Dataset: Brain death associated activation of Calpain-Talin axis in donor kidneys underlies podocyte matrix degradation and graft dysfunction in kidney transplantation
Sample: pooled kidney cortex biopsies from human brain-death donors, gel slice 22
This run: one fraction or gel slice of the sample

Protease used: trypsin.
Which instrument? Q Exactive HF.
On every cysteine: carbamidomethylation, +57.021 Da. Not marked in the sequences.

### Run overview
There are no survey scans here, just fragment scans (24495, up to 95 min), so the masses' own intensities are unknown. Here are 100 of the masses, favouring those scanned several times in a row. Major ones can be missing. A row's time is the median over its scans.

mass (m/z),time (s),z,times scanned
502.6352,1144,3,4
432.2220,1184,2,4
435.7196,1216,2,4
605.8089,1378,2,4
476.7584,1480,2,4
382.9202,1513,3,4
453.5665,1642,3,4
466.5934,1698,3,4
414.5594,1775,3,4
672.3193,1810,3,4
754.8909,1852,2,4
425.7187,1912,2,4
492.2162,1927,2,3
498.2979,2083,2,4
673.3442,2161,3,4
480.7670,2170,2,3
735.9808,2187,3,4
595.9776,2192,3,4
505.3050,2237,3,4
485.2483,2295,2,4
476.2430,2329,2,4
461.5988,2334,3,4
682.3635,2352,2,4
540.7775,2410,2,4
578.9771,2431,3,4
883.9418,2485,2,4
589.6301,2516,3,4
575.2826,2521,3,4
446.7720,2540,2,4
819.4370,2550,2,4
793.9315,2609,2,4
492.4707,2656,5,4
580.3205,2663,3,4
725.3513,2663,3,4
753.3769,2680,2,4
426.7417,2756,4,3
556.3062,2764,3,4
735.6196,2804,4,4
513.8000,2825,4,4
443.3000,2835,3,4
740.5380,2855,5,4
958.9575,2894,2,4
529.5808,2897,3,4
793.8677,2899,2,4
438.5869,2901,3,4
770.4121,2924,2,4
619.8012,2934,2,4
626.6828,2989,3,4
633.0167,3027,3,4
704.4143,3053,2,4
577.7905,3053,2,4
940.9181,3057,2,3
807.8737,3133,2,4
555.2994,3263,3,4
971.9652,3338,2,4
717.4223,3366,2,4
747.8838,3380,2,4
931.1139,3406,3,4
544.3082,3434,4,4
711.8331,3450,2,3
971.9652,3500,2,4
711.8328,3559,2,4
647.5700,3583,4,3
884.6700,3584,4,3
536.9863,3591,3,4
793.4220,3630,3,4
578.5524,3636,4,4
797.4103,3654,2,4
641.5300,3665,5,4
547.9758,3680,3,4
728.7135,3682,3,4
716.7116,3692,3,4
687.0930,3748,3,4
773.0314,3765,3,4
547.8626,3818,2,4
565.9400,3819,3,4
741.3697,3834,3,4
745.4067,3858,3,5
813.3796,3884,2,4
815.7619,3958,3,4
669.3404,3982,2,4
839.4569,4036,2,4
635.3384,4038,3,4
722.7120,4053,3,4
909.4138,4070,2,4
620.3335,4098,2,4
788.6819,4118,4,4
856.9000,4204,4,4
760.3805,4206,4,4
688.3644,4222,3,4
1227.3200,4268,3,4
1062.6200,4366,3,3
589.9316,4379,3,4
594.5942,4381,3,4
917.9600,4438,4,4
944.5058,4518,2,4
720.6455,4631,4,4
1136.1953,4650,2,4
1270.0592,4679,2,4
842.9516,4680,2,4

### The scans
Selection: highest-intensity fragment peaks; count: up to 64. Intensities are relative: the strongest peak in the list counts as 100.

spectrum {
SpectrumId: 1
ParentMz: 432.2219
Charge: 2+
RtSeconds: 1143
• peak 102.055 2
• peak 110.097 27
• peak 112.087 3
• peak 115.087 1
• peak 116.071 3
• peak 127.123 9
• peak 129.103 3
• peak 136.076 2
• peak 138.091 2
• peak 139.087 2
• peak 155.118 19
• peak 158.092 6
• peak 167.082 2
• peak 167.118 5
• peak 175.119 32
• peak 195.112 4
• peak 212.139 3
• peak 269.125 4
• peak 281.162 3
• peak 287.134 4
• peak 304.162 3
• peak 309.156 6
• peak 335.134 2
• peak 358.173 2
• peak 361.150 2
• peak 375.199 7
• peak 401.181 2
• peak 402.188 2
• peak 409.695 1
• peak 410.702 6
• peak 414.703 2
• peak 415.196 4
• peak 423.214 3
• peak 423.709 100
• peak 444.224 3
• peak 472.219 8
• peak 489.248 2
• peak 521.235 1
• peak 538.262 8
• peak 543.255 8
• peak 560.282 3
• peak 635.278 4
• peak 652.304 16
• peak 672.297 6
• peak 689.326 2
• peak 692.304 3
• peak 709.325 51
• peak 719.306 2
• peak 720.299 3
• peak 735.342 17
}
Peaks accounted for:
immonium E	102.055
immonium R-NH3	112.087
y1-NH3	158.092
y1	175.119
y2-NH3	287.134
b3	304.162
y6²⁺	309.156
y3-NH3	358.173
y3	375.199
prec-H2O²⁺	423.214
prec-NH3²⁺	423.709
b5-NH3	472.219
b5	489.248
b6-NH3	543.255
b6	560.282
b7-NH3	672.297
b7	689.326
Top candidate: VFGGQAER, 95%
Protein: Isoform 3 of Sperm-associated antigen 6 (SPAG6, O75602-3)

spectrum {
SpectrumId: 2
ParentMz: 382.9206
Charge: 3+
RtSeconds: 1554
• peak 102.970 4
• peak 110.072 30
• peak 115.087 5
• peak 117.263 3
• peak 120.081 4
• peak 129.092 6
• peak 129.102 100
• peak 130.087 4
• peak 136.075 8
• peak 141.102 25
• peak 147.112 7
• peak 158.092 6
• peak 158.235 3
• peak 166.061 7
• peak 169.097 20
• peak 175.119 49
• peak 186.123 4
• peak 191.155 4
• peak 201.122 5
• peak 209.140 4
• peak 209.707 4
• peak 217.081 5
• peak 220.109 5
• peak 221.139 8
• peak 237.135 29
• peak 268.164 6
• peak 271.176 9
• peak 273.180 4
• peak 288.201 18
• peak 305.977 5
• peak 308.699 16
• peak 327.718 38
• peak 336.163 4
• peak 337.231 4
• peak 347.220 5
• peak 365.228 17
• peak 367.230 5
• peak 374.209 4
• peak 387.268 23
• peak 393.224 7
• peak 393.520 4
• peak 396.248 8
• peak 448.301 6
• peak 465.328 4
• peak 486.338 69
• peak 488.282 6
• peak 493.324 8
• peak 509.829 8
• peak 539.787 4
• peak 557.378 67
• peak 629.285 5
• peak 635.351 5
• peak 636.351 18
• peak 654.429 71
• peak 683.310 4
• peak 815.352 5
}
Peaks accounted for:
immonium H	110.072
b2²⁺	129.102
internal PA-CO	141.102
y1-NH3	158.092
internal PA	169.097
y1	175.119
internal VH-CO	209.140
internal VH	237.135
internal PAV	268.164
y2-NH3	271.176
y2	288.201
y6²⁺	327.718
internal KVH	365.228
internal PAVV	367.230
y3	387.268
y7²⁺	396.248
a4	465.328
y4	486.338
b4	493.324
y9²⁺	509.829
y5	557.378
y6	654.429
Top candidate: KKVHPAVVIR, 99%
Protein: Large ribosomal subunit protein uL14 (RPL23, P62829)

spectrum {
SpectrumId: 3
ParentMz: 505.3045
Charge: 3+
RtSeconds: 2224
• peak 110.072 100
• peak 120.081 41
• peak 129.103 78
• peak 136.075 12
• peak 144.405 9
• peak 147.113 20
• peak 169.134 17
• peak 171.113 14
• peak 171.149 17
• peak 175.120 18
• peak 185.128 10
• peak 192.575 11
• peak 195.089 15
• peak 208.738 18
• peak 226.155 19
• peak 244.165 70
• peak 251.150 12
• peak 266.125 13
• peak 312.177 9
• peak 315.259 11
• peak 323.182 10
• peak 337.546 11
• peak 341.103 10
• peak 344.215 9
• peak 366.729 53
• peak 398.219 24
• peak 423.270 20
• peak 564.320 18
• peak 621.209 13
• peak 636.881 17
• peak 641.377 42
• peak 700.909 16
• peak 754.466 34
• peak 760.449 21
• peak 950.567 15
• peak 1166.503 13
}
Peaks accounted for:
immonium H	110.072
immonium F	120.081
y1-H2O	129.103
y1	147.113
b2	171.113
internal HG	195.089
y2-H2O	226.155
y2	244.165
internal LH	251.150
internal GAH	266.125
internal HGK	323.182
internal FLH	398.219
b6	564.320
y11²⁺	636.881
y5	641.377
y13²⁺	700.909
y6	754.466
b8	760.449
y8	950.567
Top candidate: IGAHGKPVIFLHPK, 99%
Protein: Methylmalonyl-CoA epimerase, mitochondrial (MCEE, Q96PE7)

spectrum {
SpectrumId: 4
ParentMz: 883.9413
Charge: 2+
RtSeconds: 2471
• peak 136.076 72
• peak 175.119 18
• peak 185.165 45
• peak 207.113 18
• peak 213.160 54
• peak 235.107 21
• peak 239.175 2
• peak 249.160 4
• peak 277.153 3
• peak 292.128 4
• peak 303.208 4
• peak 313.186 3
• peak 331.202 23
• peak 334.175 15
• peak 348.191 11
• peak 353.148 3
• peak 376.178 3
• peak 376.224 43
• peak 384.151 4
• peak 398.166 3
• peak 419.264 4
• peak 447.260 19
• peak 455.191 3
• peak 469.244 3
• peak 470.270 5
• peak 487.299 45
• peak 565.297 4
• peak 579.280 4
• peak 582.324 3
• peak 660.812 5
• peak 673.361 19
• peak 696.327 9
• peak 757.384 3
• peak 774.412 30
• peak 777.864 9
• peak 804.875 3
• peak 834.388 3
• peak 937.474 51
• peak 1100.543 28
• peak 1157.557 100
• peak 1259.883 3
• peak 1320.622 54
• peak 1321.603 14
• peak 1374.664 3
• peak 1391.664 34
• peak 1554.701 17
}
Peaks accounted for:
immonium Y	136.076
y1	175.119
a2	185.165
internal YA-CO	207.113
b2	213.160
internal YA	235.107
internal LY-CO	249.160
internal LY	277.153
internal AYG	292.128
internal PSK	313.186
internal LYA	348.191
b3	376.224
a4	419.264
b4	447.260
internal YAYG	455.191
y8²⁺	469.244
y4-NH3	470.270
y4	487.299
y10²⁺	579.280
y11²⁺	660.812
y6	673.361
y12²⁺	696.327
y7-NH3	757.384
y7	774.412
y13²⁺	777.864
y8	937.474
y9	1100.543
y10	1157.557
y11	1320.622
y12	1391.664
y13	1554.701
Top candidate: VLYAYGYYTGEPSKR, 99%
Protein: Glutathione S-transferase 3, mitochondrial (MGST3, O14880)

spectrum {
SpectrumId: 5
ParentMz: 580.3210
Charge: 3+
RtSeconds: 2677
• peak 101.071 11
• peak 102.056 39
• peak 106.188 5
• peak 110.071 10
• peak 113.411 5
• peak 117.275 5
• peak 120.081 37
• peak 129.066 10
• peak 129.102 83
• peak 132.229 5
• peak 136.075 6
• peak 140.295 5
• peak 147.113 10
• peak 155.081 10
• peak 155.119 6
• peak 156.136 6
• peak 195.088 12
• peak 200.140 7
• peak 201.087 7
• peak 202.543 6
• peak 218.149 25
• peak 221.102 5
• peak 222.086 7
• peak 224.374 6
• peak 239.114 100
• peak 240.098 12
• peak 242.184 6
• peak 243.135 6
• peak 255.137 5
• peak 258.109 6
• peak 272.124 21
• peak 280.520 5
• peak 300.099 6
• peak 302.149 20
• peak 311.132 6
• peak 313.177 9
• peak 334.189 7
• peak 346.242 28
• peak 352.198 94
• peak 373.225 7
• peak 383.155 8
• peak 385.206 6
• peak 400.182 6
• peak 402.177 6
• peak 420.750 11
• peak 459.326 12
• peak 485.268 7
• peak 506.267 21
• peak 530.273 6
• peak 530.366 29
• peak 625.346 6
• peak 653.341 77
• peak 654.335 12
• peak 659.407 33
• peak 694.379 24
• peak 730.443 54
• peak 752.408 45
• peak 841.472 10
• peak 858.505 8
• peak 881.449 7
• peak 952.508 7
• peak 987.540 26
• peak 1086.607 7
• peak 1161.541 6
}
Peaks accounted for:
immonium Q	101.071
immonium E	102.056
immonium H	110.071
immonium F	120.081
y1-H2O	129.102
y1	147.113
internal PG	155.081
y2-H2O	200.140
internal AE	201.087
y2	218.149
b2-H2O	221.102
b2	239.114
internal EQ-H2O	240.098
internal LK	242.184
internal EQ	258.109
internal AEA	272.124
internal PGF	302.149
b3-H2O	334.189
y3	346.242
b3	352.198
internal AEAL	385.206
internal QAEA	400.182
y8-H2O²⁺	420.750
y4	459.326
y9-H2O²⁺	485.268
b5	506.267
y5	530.366
a6	625.346
b6	653.341
y6	659.407
y13²⁺	694.379
y7	730.443
b7	752.408
y8-NH3	841.472
y8	858.505
b8	881.449
y9	987.540
y10	1086.607
Top candidate: THLPGFVEQAEALKAK, 99%
Protein: Peroxiredoxin-5, mitochondrial (PRDX5, P30044)

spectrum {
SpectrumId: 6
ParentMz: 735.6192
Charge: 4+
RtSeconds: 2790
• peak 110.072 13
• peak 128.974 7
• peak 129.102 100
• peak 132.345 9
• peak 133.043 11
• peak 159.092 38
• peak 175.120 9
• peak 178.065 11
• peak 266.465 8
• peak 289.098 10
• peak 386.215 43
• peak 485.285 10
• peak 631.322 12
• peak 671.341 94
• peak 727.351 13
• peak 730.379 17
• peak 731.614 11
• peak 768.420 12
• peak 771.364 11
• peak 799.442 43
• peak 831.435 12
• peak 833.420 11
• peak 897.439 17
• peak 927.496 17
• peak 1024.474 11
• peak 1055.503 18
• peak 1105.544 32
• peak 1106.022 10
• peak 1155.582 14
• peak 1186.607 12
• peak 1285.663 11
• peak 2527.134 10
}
Peaks accounted for:
immonium H	110.072
immonium C(cam)	133.043
immonium W	159.092
y1	175.120
internal CQ	289.098
y3	386.215
y4	485.285
b5	631.322
y6	671.341
b6	730.379
y13²⁺	768.420
b12²⁺	771.364
y7	799.442
b7	831.435
y15²⁺	897.439
y8	927.496
y18²⁺	1105.544
y10	1186.607
y11	1285.663
Top candidate: KCQTIVTWEEEHLVCVQKGEVPNR, 99%
Protein: Retinol-binding protein 5 (RBP5, P82980)

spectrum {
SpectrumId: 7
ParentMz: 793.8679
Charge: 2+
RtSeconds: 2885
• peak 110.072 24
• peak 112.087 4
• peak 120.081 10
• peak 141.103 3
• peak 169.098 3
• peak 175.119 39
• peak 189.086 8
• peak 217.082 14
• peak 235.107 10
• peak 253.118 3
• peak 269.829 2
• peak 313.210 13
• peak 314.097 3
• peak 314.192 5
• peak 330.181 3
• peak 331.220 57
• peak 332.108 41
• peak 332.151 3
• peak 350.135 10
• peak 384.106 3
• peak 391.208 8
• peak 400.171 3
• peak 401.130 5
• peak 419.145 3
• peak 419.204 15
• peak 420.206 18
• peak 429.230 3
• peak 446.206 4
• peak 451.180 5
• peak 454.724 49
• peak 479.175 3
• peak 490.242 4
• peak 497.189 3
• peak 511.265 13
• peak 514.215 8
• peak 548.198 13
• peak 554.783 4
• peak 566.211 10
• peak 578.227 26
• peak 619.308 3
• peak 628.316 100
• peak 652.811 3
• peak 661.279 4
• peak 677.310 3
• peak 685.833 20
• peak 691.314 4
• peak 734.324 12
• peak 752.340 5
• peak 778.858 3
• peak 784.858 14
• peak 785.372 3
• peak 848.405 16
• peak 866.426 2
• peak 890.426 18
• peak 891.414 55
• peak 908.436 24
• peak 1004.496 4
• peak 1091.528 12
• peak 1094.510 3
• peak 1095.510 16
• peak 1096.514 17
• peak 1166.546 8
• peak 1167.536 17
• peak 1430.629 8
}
Peaks accounted for:
immonium R-NH3	112.087
immonium F	120.081
internal PA-CO	141.103
internal PA	169.098
y1	175.119
a2	189.086
b2	217.082
internal FS	235.107
y2-H2O	313.210
b3-H2O	314.097
y2-NH3	314.192
y2	331.220
b3	332.108
internal DFS	350.135
y7-NH3²⁺	446.206
a4	451.180
y7²⁺	454.724
b4	479.175
y8²⁺	511.265
b5-H2O	548.198
y9²⁺	554.783
b5	566.211
internal PAYMD	578.227
y10-H2O²⁺	619.308
y10²⁺	628.316
b6-H2O	661.279
y11-NH3²⁺	677.310
y11²⁺	685.833
internal PAYMDR	734.324
prec-H2O²⁺	784.858
y7-H2O	890.426
y7-NH3	891.414
y7	908.436
y8-NH3	1004.496
y9-NH3	1091.528
Top candidate: SEDFSLPAYMDRR, 99%
Protein: Cytochrome c oxidase subunit 4 isoform 1, mitochondrial (COX4I1, P13073)

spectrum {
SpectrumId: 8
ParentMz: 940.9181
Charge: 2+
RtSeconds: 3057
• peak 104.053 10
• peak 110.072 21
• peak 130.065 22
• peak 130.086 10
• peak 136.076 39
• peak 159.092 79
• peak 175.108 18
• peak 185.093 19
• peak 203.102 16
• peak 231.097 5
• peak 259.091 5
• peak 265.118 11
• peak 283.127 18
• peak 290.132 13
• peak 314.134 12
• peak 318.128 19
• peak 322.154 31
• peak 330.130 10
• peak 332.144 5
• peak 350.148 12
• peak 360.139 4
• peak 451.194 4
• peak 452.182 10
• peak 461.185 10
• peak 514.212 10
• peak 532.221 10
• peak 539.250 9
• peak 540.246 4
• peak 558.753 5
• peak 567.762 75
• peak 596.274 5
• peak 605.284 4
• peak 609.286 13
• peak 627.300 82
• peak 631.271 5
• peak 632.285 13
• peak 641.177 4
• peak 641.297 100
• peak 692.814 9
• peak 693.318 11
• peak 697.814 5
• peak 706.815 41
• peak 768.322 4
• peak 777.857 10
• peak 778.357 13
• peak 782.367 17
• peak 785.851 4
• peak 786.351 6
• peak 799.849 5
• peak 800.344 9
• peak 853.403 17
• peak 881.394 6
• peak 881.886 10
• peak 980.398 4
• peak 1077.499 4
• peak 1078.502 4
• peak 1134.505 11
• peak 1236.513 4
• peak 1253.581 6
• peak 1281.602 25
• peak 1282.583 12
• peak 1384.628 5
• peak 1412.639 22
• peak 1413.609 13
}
Peaks accounted for:
immonium M	104.053
immonium H	110.072
immonium Y	136.076
immonium W	159.092
a2	175.108
b2-H2O	185.093
b2	203.102
internal TE	231.097
internal EE	259.091
y2-H2O	265.118
y2	283.127
internal MW-CO	290.132
b3-H2O	314.134
internal MW	318.128
internal WY-CO	322.154
internal EEA	330.130
b3	332.144
internal WY	350.148
internal TEE	360.139
y3-H2O	451.194
b4	461.185
b5-H2O	514.212
b5	532.221
b10²⁺	539.250
b11-H2O²⁺	558.753
b11²⁺	567.762
b6-H2O	627.300
b12-H2O²⁺	632.285
b12²⁺	641.297
b13-H2O²⁺	697.814
b13²⁺	706.815
b7	782.367
b14²⁺	799.849
b14²⁺+i	800.344
b8	853.403
b15²⁺	881.394
b10	1077.499
b10+i	1078.502
b11	1134.505
y10	1236.513
a12	1253.581
b12	1281.602
a13	1384.628
b13	1412.639
Top candidate: TTEEALHASHGFMWYT, 99%
Protein: NADH dehydrogenase [ubiquinone] 1 alpha subcomplex subunit 13 (NDUFA13, Q9P0J0)

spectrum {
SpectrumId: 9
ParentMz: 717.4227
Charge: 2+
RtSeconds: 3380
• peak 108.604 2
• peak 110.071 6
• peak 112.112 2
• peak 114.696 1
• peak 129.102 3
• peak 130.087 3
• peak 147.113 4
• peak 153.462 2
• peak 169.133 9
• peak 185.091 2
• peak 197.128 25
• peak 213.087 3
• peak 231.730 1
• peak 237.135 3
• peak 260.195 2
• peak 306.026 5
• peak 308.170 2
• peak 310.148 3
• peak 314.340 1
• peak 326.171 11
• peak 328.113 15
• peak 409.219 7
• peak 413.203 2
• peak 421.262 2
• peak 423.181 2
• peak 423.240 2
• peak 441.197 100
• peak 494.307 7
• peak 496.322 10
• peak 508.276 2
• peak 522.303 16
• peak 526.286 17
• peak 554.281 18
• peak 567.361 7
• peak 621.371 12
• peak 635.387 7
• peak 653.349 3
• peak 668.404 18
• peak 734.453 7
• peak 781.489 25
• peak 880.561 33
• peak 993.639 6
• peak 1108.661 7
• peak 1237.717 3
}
Peaks accounted for:
immonium H	110.071
a1	112.112
y1-H2O	129.102
y1-NH3	130.087
y1	147.113
a2	169.133
b2	197.128
internal HV	237.135
y2	260.195
internal AHV	308.170
internal TAH	310.148
b3	326.171
internal TAHV	409.219
a4	413.203
b4-H2O	423.181
b4	441.197
y4	496.322
a5	526.286
b5	554.281
y5	567.361
b6	653.349
y6	668.404
y7	781.489
y8	880.561
y9	993.639
y10	1108.661
y11	1237.717
Top candidate: [Delta:H(2)C(2)]-LGEDIVITAHVLK, 90%
Protein: Acyl-coenzyme A thioesterase 13 (ACOT13, Q9NPJ3)

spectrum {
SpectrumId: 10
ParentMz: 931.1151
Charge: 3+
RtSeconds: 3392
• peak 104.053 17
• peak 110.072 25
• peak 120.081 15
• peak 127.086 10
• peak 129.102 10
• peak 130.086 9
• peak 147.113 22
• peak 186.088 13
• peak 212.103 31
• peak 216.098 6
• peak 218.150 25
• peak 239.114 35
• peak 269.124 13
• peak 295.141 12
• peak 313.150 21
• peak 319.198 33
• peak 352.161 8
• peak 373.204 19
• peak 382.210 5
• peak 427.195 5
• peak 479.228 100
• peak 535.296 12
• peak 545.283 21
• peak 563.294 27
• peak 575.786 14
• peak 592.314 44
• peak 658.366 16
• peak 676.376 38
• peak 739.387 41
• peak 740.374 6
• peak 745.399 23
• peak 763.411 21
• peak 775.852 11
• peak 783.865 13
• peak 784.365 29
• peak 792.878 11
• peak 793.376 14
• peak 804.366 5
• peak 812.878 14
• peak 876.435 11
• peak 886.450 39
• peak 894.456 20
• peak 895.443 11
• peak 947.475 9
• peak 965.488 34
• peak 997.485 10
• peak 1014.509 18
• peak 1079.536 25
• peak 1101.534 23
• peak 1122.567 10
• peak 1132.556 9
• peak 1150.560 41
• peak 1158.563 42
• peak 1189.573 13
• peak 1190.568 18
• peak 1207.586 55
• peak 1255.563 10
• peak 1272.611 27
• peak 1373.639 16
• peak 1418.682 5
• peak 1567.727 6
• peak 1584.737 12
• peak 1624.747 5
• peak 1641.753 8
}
Peaks accounted for:
immonium M	104.053
immonium H	110.072
immonium F	120.081
y1-H2O	129.102
y1-NH3	130.086
y1	147.113
internal AN	186.088
internal PN	212.103
internal NT	216.098
y2	218.150
b2	239.114
internal GPN	269.124
internal PNT-H2O	295.141
internal PNT	313.150
y3	319.198
b8-H2O²⁺	373.204
b8²⁺	382.210
internal PNTN	427.195
y4	479.228
a6	535.296
b6-H2O	545.283
b6	563.294
b12²⁺	575.786
y5	592.314
b7-H2O	658.366
b7	676.376
y6	739.387
b8-H2O	745.399
b8	763.411
y14-H2O²⁺	783.865
y14-NH3²⁺	784.365
y14²⁺	792.878
y14²⁺+i	793.376
y15-NH3²⁺	812.878
b9-H2O	876.435
y7	886.450
b9	894.456
b10-H2O	947.475
b10	965.488
y8-NH3	997.485
y8	1014.509
b11	1079.536
y9	1101.534
a12	1122.567
b12-H2O	1132.556
b12	1150.560
y10	1158.563
b13-H2O	1189.573
b13-NH3	1190.568
b13	1207.586
y11-NH3	1255.563
y11	1272.611
y12	1373.639
b15	1418.682
y14-NH3	1567.727
y14	1584.737
y15-NH3	1624.747
y15	1641.753
Top candidate: HTGPGILSMANAGPNTNGSQFFICTAK, 99%
Protein: Peptidyl-prolyl cis-trans isomerase A (PPIA, P62937)

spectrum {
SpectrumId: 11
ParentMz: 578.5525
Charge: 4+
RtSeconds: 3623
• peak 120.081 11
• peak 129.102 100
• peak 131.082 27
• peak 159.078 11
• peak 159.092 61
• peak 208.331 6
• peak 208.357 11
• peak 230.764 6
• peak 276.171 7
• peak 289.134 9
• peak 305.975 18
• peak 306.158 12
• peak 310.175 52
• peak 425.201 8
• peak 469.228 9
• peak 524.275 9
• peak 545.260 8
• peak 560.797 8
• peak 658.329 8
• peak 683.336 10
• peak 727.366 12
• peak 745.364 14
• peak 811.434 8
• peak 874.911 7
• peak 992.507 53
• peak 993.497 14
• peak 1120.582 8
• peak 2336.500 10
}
Peaks accounted for:
immonium F	120.081
y1-H2O	129.102
a2	131.082
b2	159.078
immonium W	159.092
internal FK	276.171
y2	310.175
y3	425.201
internal PEEL	469.228
y4	524.275
b5	545.260
y9²⁺	560.797
b6	658.329
y11²⁺	727.366
b7	745.364
y8	992.507
y9	1120.582
Top candidate: SAEKEISLWFKPEELVDYK, 99%
Protein: Nucleoside diphosphate kinase B (NME2, P22392)

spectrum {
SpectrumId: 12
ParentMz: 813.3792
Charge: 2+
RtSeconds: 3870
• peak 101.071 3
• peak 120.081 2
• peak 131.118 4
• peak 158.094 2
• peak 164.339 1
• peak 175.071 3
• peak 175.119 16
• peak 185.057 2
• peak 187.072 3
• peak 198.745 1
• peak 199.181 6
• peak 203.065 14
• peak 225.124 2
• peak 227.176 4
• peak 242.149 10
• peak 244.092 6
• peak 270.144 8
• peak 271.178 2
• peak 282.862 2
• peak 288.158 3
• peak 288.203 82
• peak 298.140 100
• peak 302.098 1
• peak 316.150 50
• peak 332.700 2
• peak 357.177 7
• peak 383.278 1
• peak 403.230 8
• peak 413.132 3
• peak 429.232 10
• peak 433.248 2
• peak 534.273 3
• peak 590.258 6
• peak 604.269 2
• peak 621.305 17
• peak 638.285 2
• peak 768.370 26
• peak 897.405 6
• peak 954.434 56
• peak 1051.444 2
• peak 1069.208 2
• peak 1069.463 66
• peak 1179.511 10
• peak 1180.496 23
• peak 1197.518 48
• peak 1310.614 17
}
Peaks accounted for:
immonium Q	101.071
immonium F	120.081
y1-NH3	158.094
a2	175.071
y1	175.119
b2-H2O	185.057
internal GE	187.072
internal LL-CO	199.181
b2	203.065
internal LL	227.176
internal LQ	242.149
internal QD	244.092
y2-NH3	271.178
a3	288.158
y2	288.203
b3-H2O	298.140
internal DGE	302.098
b3	316.150
internal LQD	357.177
y3	403.230
b4	429.232
y4	534.273
y10-H2O²⁺	590.258
y5-NH3	604.269
y5	621.305
y6	768.370
y7	897.405
y8	954.434
y9-H2O	1051.444
y9	1069.463
y10-H2O	1179.511
y10-NH3	1180.496
y10	1197.518
y11	1310.614
Top candidate: DSLLQDGEFSMDLR, 99%
Protein: Profilin-1 (PFN1, P07737)

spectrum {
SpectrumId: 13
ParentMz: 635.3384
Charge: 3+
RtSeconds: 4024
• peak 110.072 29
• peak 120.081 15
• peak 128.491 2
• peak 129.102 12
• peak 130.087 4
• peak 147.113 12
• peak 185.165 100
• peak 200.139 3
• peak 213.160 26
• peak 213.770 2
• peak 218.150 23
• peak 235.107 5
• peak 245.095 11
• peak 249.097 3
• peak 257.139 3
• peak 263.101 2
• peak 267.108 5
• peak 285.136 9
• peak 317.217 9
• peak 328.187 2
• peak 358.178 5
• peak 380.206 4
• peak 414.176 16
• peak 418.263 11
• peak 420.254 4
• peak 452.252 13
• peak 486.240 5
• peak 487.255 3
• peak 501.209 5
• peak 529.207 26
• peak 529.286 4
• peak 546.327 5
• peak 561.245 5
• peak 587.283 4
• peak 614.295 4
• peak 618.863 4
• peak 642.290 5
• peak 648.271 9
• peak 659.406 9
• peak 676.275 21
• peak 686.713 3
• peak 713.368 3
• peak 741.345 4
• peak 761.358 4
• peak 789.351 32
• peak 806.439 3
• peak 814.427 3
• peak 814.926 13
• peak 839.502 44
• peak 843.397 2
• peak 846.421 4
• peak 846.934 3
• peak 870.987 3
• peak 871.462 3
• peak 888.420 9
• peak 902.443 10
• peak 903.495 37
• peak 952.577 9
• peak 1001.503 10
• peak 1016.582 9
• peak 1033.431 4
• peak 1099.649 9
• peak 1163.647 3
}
Peaks accounted for:
immonium H	110.072
immonium F	120.081
y1-H2O	129.102
y1-NH3	130.087
y1	147.113
a2	185.165
y2-H2O	200.139
b2	213.160
y2	218.150
internal DF-CO	235.107
internal PM[Oxidation]	245.095
internal EH-H2O	249.097
internal HF-CO	257.139
internal DF	263.101
internal EH	267.108
internal HF	285.136
y3	317.217
b3	328.187
internal LPM[Oxidation]	358.178
internal FEH	414.176
y4	418.263
y8-CH4SO²⁺	420.254
y8²⁺	452.252
internal PM[Oxidation]LQ	486.240
y5	546.327
internal FEHF	561.245
internal PM[Oxidation]LQT	587.283
b10-H2O²⁺	614.295
y6	659.406
b6	741.345
y7	806.439
y14-CH4SO²⁺	814.427
y8-CH4SO	839.502
y14²⁺	846.421
b7	888.420
y8	903.495
y9-CH4SO	952.577
b8	1001.503
y9	1016.582
y10-CH4SO	1099.649
y10	1163.647
Top candidate: VLDFEHFLPM[Oxidation]LQTVAK, 99%
Protein: Myosin light polypeptide 6 (MYL6, P60660)

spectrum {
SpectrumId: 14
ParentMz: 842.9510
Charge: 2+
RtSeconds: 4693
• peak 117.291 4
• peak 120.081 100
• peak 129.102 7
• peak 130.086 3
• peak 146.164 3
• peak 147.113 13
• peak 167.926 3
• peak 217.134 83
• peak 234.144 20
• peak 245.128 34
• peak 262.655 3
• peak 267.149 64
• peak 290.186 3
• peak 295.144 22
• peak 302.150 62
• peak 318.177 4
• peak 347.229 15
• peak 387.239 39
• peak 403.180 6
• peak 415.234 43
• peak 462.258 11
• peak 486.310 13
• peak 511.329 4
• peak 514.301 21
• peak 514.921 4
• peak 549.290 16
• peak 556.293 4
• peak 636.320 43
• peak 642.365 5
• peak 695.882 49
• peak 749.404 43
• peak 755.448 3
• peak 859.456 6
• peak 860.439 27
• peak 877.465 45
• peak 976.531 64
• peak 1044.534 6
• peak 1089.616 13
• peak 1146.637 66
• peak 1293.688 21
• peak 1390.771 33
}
Peaks accounted for:
immonium F	120.081
y1-H2O	129.102
y1-NH3	130.086
y1	147.113
internal FP-CO	217.134
y2	234.144
internal FP	245.128
a2	267.149
b2	295.144
internal PFG	302.150
y3	347.229
internal LSSD	403.180
internal PFGL	415.234
y4	462.258
internal PFGLV	514.301
y5	549.290
y6	636.320
internal PFGLVQ	642.365
y13²⁺	695.882
y7	749.404
y8-H2O	859.456
y8-NH3	860.439
y8	877.465
y9	976.531
y10	1089.616
y11	1146.637
y13	1390.771
Top candidate: FFPFGLVQLSSDLSK, 99%
Protein: Sialate O-acetylesterase (SIAE, Q9HAT2)

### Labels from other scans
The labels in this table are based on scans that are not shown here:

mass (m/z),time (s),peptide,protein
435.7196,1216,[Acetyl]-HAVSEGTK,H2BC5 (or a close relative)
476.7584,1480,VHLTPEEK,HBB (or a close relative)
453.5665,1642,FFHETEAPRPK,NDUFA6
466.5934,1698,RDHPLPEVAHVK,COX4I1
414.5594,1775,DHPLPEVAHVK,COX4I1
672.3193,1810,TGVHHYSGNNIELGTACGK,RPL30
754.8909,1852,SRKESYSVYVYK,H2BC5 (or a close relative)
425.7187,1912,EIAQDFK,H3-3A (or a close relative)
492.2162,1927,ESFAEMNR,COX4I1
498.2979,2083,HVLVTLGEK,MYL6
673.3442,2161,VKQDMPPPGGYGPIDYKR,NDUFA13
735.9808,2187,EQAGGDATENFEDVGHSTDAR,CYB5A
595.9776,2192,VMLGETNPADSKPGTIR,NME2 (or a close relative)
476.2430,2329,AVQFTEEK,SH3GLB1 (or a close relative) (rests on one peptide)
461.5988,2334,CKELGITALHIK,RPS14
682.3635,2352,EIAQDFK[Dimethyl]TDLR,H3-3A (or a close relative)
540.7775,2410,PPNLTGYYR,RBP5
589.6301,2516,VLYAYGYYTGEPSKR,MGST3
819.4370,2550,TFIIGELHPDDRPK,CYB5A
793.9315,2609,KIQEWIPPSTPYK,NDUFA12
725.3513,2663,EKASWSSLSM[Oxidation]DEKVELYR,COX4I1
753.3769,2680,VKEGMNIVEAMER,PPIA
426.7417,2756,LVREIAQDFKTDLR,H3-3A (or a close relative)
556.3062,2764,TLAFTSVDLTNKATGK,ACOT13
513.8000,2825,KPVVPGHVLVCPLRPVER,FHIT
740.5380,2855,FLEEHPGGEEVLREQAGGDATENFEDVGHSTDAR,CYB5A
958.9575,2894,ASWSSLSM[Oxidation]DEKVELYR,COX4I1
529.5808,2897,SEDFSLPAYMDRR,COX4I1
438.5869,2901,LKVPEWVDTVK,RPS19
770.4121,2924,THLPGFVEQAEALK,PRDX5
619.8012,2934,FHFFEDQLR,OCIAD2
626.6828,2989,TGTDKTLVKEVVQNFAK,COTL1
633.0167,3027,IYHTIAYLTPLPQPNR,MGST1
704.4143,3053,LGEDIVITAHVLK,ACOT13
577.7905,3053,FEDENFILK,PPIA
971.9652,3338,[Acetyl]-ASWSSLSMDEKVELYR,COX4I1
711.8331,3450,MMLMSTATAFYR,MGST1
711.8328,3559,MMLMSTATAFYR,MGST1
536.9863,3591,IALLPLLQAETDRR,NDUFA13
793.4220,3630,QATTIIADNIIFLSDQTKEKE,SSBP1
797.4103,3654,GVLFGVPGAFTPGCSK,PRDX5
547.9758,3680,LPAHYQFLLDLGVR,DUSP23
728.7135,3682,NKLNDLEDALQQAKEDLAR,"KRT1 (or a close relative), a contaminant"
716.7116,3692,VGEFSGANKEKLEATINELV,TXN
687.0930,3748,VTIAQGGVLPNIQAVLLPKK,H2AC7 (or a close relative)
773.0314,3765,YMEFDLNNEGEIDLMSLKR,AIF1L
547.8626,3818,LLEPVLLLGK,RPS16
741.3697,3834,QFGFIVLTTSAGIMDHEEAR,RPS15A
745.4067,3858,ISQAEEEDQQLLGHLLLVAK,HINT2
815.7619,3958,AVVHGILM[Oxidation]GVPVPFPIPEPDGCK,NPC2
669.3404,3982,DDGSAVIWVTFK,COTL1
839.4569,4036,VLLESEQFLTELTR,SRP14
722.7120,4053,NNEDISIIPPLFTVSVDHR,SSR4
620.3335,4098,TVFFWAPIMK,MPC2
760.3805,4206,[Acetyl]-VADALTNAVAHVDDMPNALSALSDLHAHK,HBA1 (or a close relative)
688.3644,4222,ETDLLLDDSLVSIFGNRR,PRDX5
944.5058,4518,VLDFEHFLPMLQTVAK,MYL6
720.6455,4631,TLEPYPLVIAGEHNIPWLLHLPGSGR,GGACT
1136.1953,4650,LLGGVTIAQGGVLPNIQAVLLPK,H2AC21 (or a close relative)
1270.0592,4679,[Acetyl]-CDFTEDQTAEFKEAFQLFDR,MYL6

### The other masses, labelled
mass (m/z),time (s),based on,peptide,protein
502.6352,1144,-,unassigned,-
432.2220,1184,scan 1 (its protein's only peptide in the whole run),VFGGQAER,SPAG6 (rests on one peptide)
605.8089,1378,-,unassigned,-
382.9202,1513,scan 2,KKVHPAVVIR,RPL23
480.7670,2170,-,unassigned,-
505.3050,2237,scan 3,IGAHGKPVIFLHPK,MCEE
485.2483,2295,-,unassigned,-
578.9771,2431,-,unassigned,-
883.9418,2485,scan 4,VLYAYGYYTGEPSKR,MGST3
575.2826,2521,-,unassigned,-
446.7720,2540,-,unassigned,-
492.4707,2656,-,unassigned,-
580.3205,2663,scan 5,THLPGFVEQAEALKAK,PRDX5
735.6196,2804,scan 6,KCQTIVTWEEEHLVCVQKGEVPNR,RBP5
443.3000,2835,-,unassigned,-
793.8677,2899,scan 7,SEDFSLPAYMDRR,COX4I1
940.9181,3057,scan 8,TTEEALHASHGFMWYT,NDUFA13
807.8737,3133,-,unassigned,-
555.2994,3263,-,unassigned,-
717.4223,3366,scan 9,[Delta:H(2)C(2)]-LGEDIVITAHVLK,ACOT13
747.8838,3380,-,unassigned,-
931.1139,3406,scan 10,HTGPGILSMANAGPNTNGSQFFICTAK,PPIA
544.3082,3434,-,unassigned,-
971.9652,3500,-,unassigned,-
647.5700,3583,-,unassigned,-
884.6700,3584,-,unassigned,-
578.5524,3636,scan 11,SAEKEISLWFKPEELVDYK,NME2
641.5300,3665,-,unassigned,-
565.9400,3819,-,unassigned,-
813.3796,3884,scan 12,DSLLQDGEFSMDLR,PFN1
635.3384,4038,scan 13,VLDFEHFLPM[Oxidation]LQTVAK,MYL6
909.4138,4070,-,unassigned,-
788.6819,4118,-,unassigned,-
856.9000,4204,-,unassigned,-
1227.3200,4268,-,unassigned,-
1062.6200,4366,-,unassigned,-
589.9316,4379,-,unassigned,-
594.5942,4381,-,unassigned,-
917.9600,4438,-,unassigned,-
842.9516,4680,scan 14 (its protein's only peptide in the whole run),FFPFGLVQLSSDLSK,SIAE (rests on one peptide)

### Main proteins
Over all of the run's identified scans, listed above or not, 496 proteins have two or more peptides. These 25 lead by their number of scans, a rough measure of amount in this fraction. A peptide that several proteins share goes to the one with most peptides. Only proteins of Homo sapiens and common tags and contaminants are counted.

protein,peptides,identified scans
"Histone H2A type 1-D (H2AC7, P20671) (or a close relative)",13,186
"Histone H2B type 1-D (H2BC5, P58876)",17,166
"Cytochrome c oxidase subunit 4 isoform 1, mitochondrial (COX4I1, P13073)",24,143
"Hemoglobin subunit beta (HBB, P68871)",17,132
"Hemoglobin subunit alpha (HBA1, P69905)",11,123
"Histone H3.3 (H3-3A, P84243)",20,100
"Peptidyl-prolyl cis-trans isomerase A (PPIA, P62937)",13,97
"Histone H2A type 1-B/E (H2AC4, P04908) (or a close relative)",3,76
"Cytochrome b5 (CYB5A, P00167)",12,73
"Myosin light polypeptide 6 (MYL6, P60660)",18,69
"ATP synthase F(1) complex subunit delta, mitochondrial (ATP5F1D, P30049)",8,67
"Peroxiredoxin-5, mitochondrial (PRDX5, P30044)",16,61
"Glutathione S-transferase 3, mitochondrial (MGST3, O14880)",6,61
"Retinol-binding protein 5 (RBP5, P82980)",14,60
"Nucleoside diphosphate kinase B (NME2, P22392)",15,56
"NADH dehydrogenase [ubiquinone] 1 alpha subcomplex subunit 12 (NDUFA12, Q9UI09)",17,52
"Adenosine 5'-monophosphoramidase HINT2 (HINT2, Q9BX68)",11,52
"Keratin, type II cytoskeletal 1 (KRT1, P04264), a common contaminant",32,47
"OCIA domain-containing protein 2 (OCIAD2, Q56VL3)",14,43
"Small ribosomal subunit protein uS9 (RPS16, P62249)",19,42
"Coactosin-like protein (COTL1, Q14019)",18,42
"NADH dehydrogenase [ubiquinone] 1 alpha subcomplex subunit 13 (NDUFA13, Q9P0J0)",16,41
"Small ribosomal subunit protein eS19 (RPS19, P39019)",21,40
"Acyl-coenzyme A thioesterase 13 (ACOT13, Q9NPJ3)",7,40
"Microsomal glutathione S-transferase 1 (MGST1, P10620)",9,39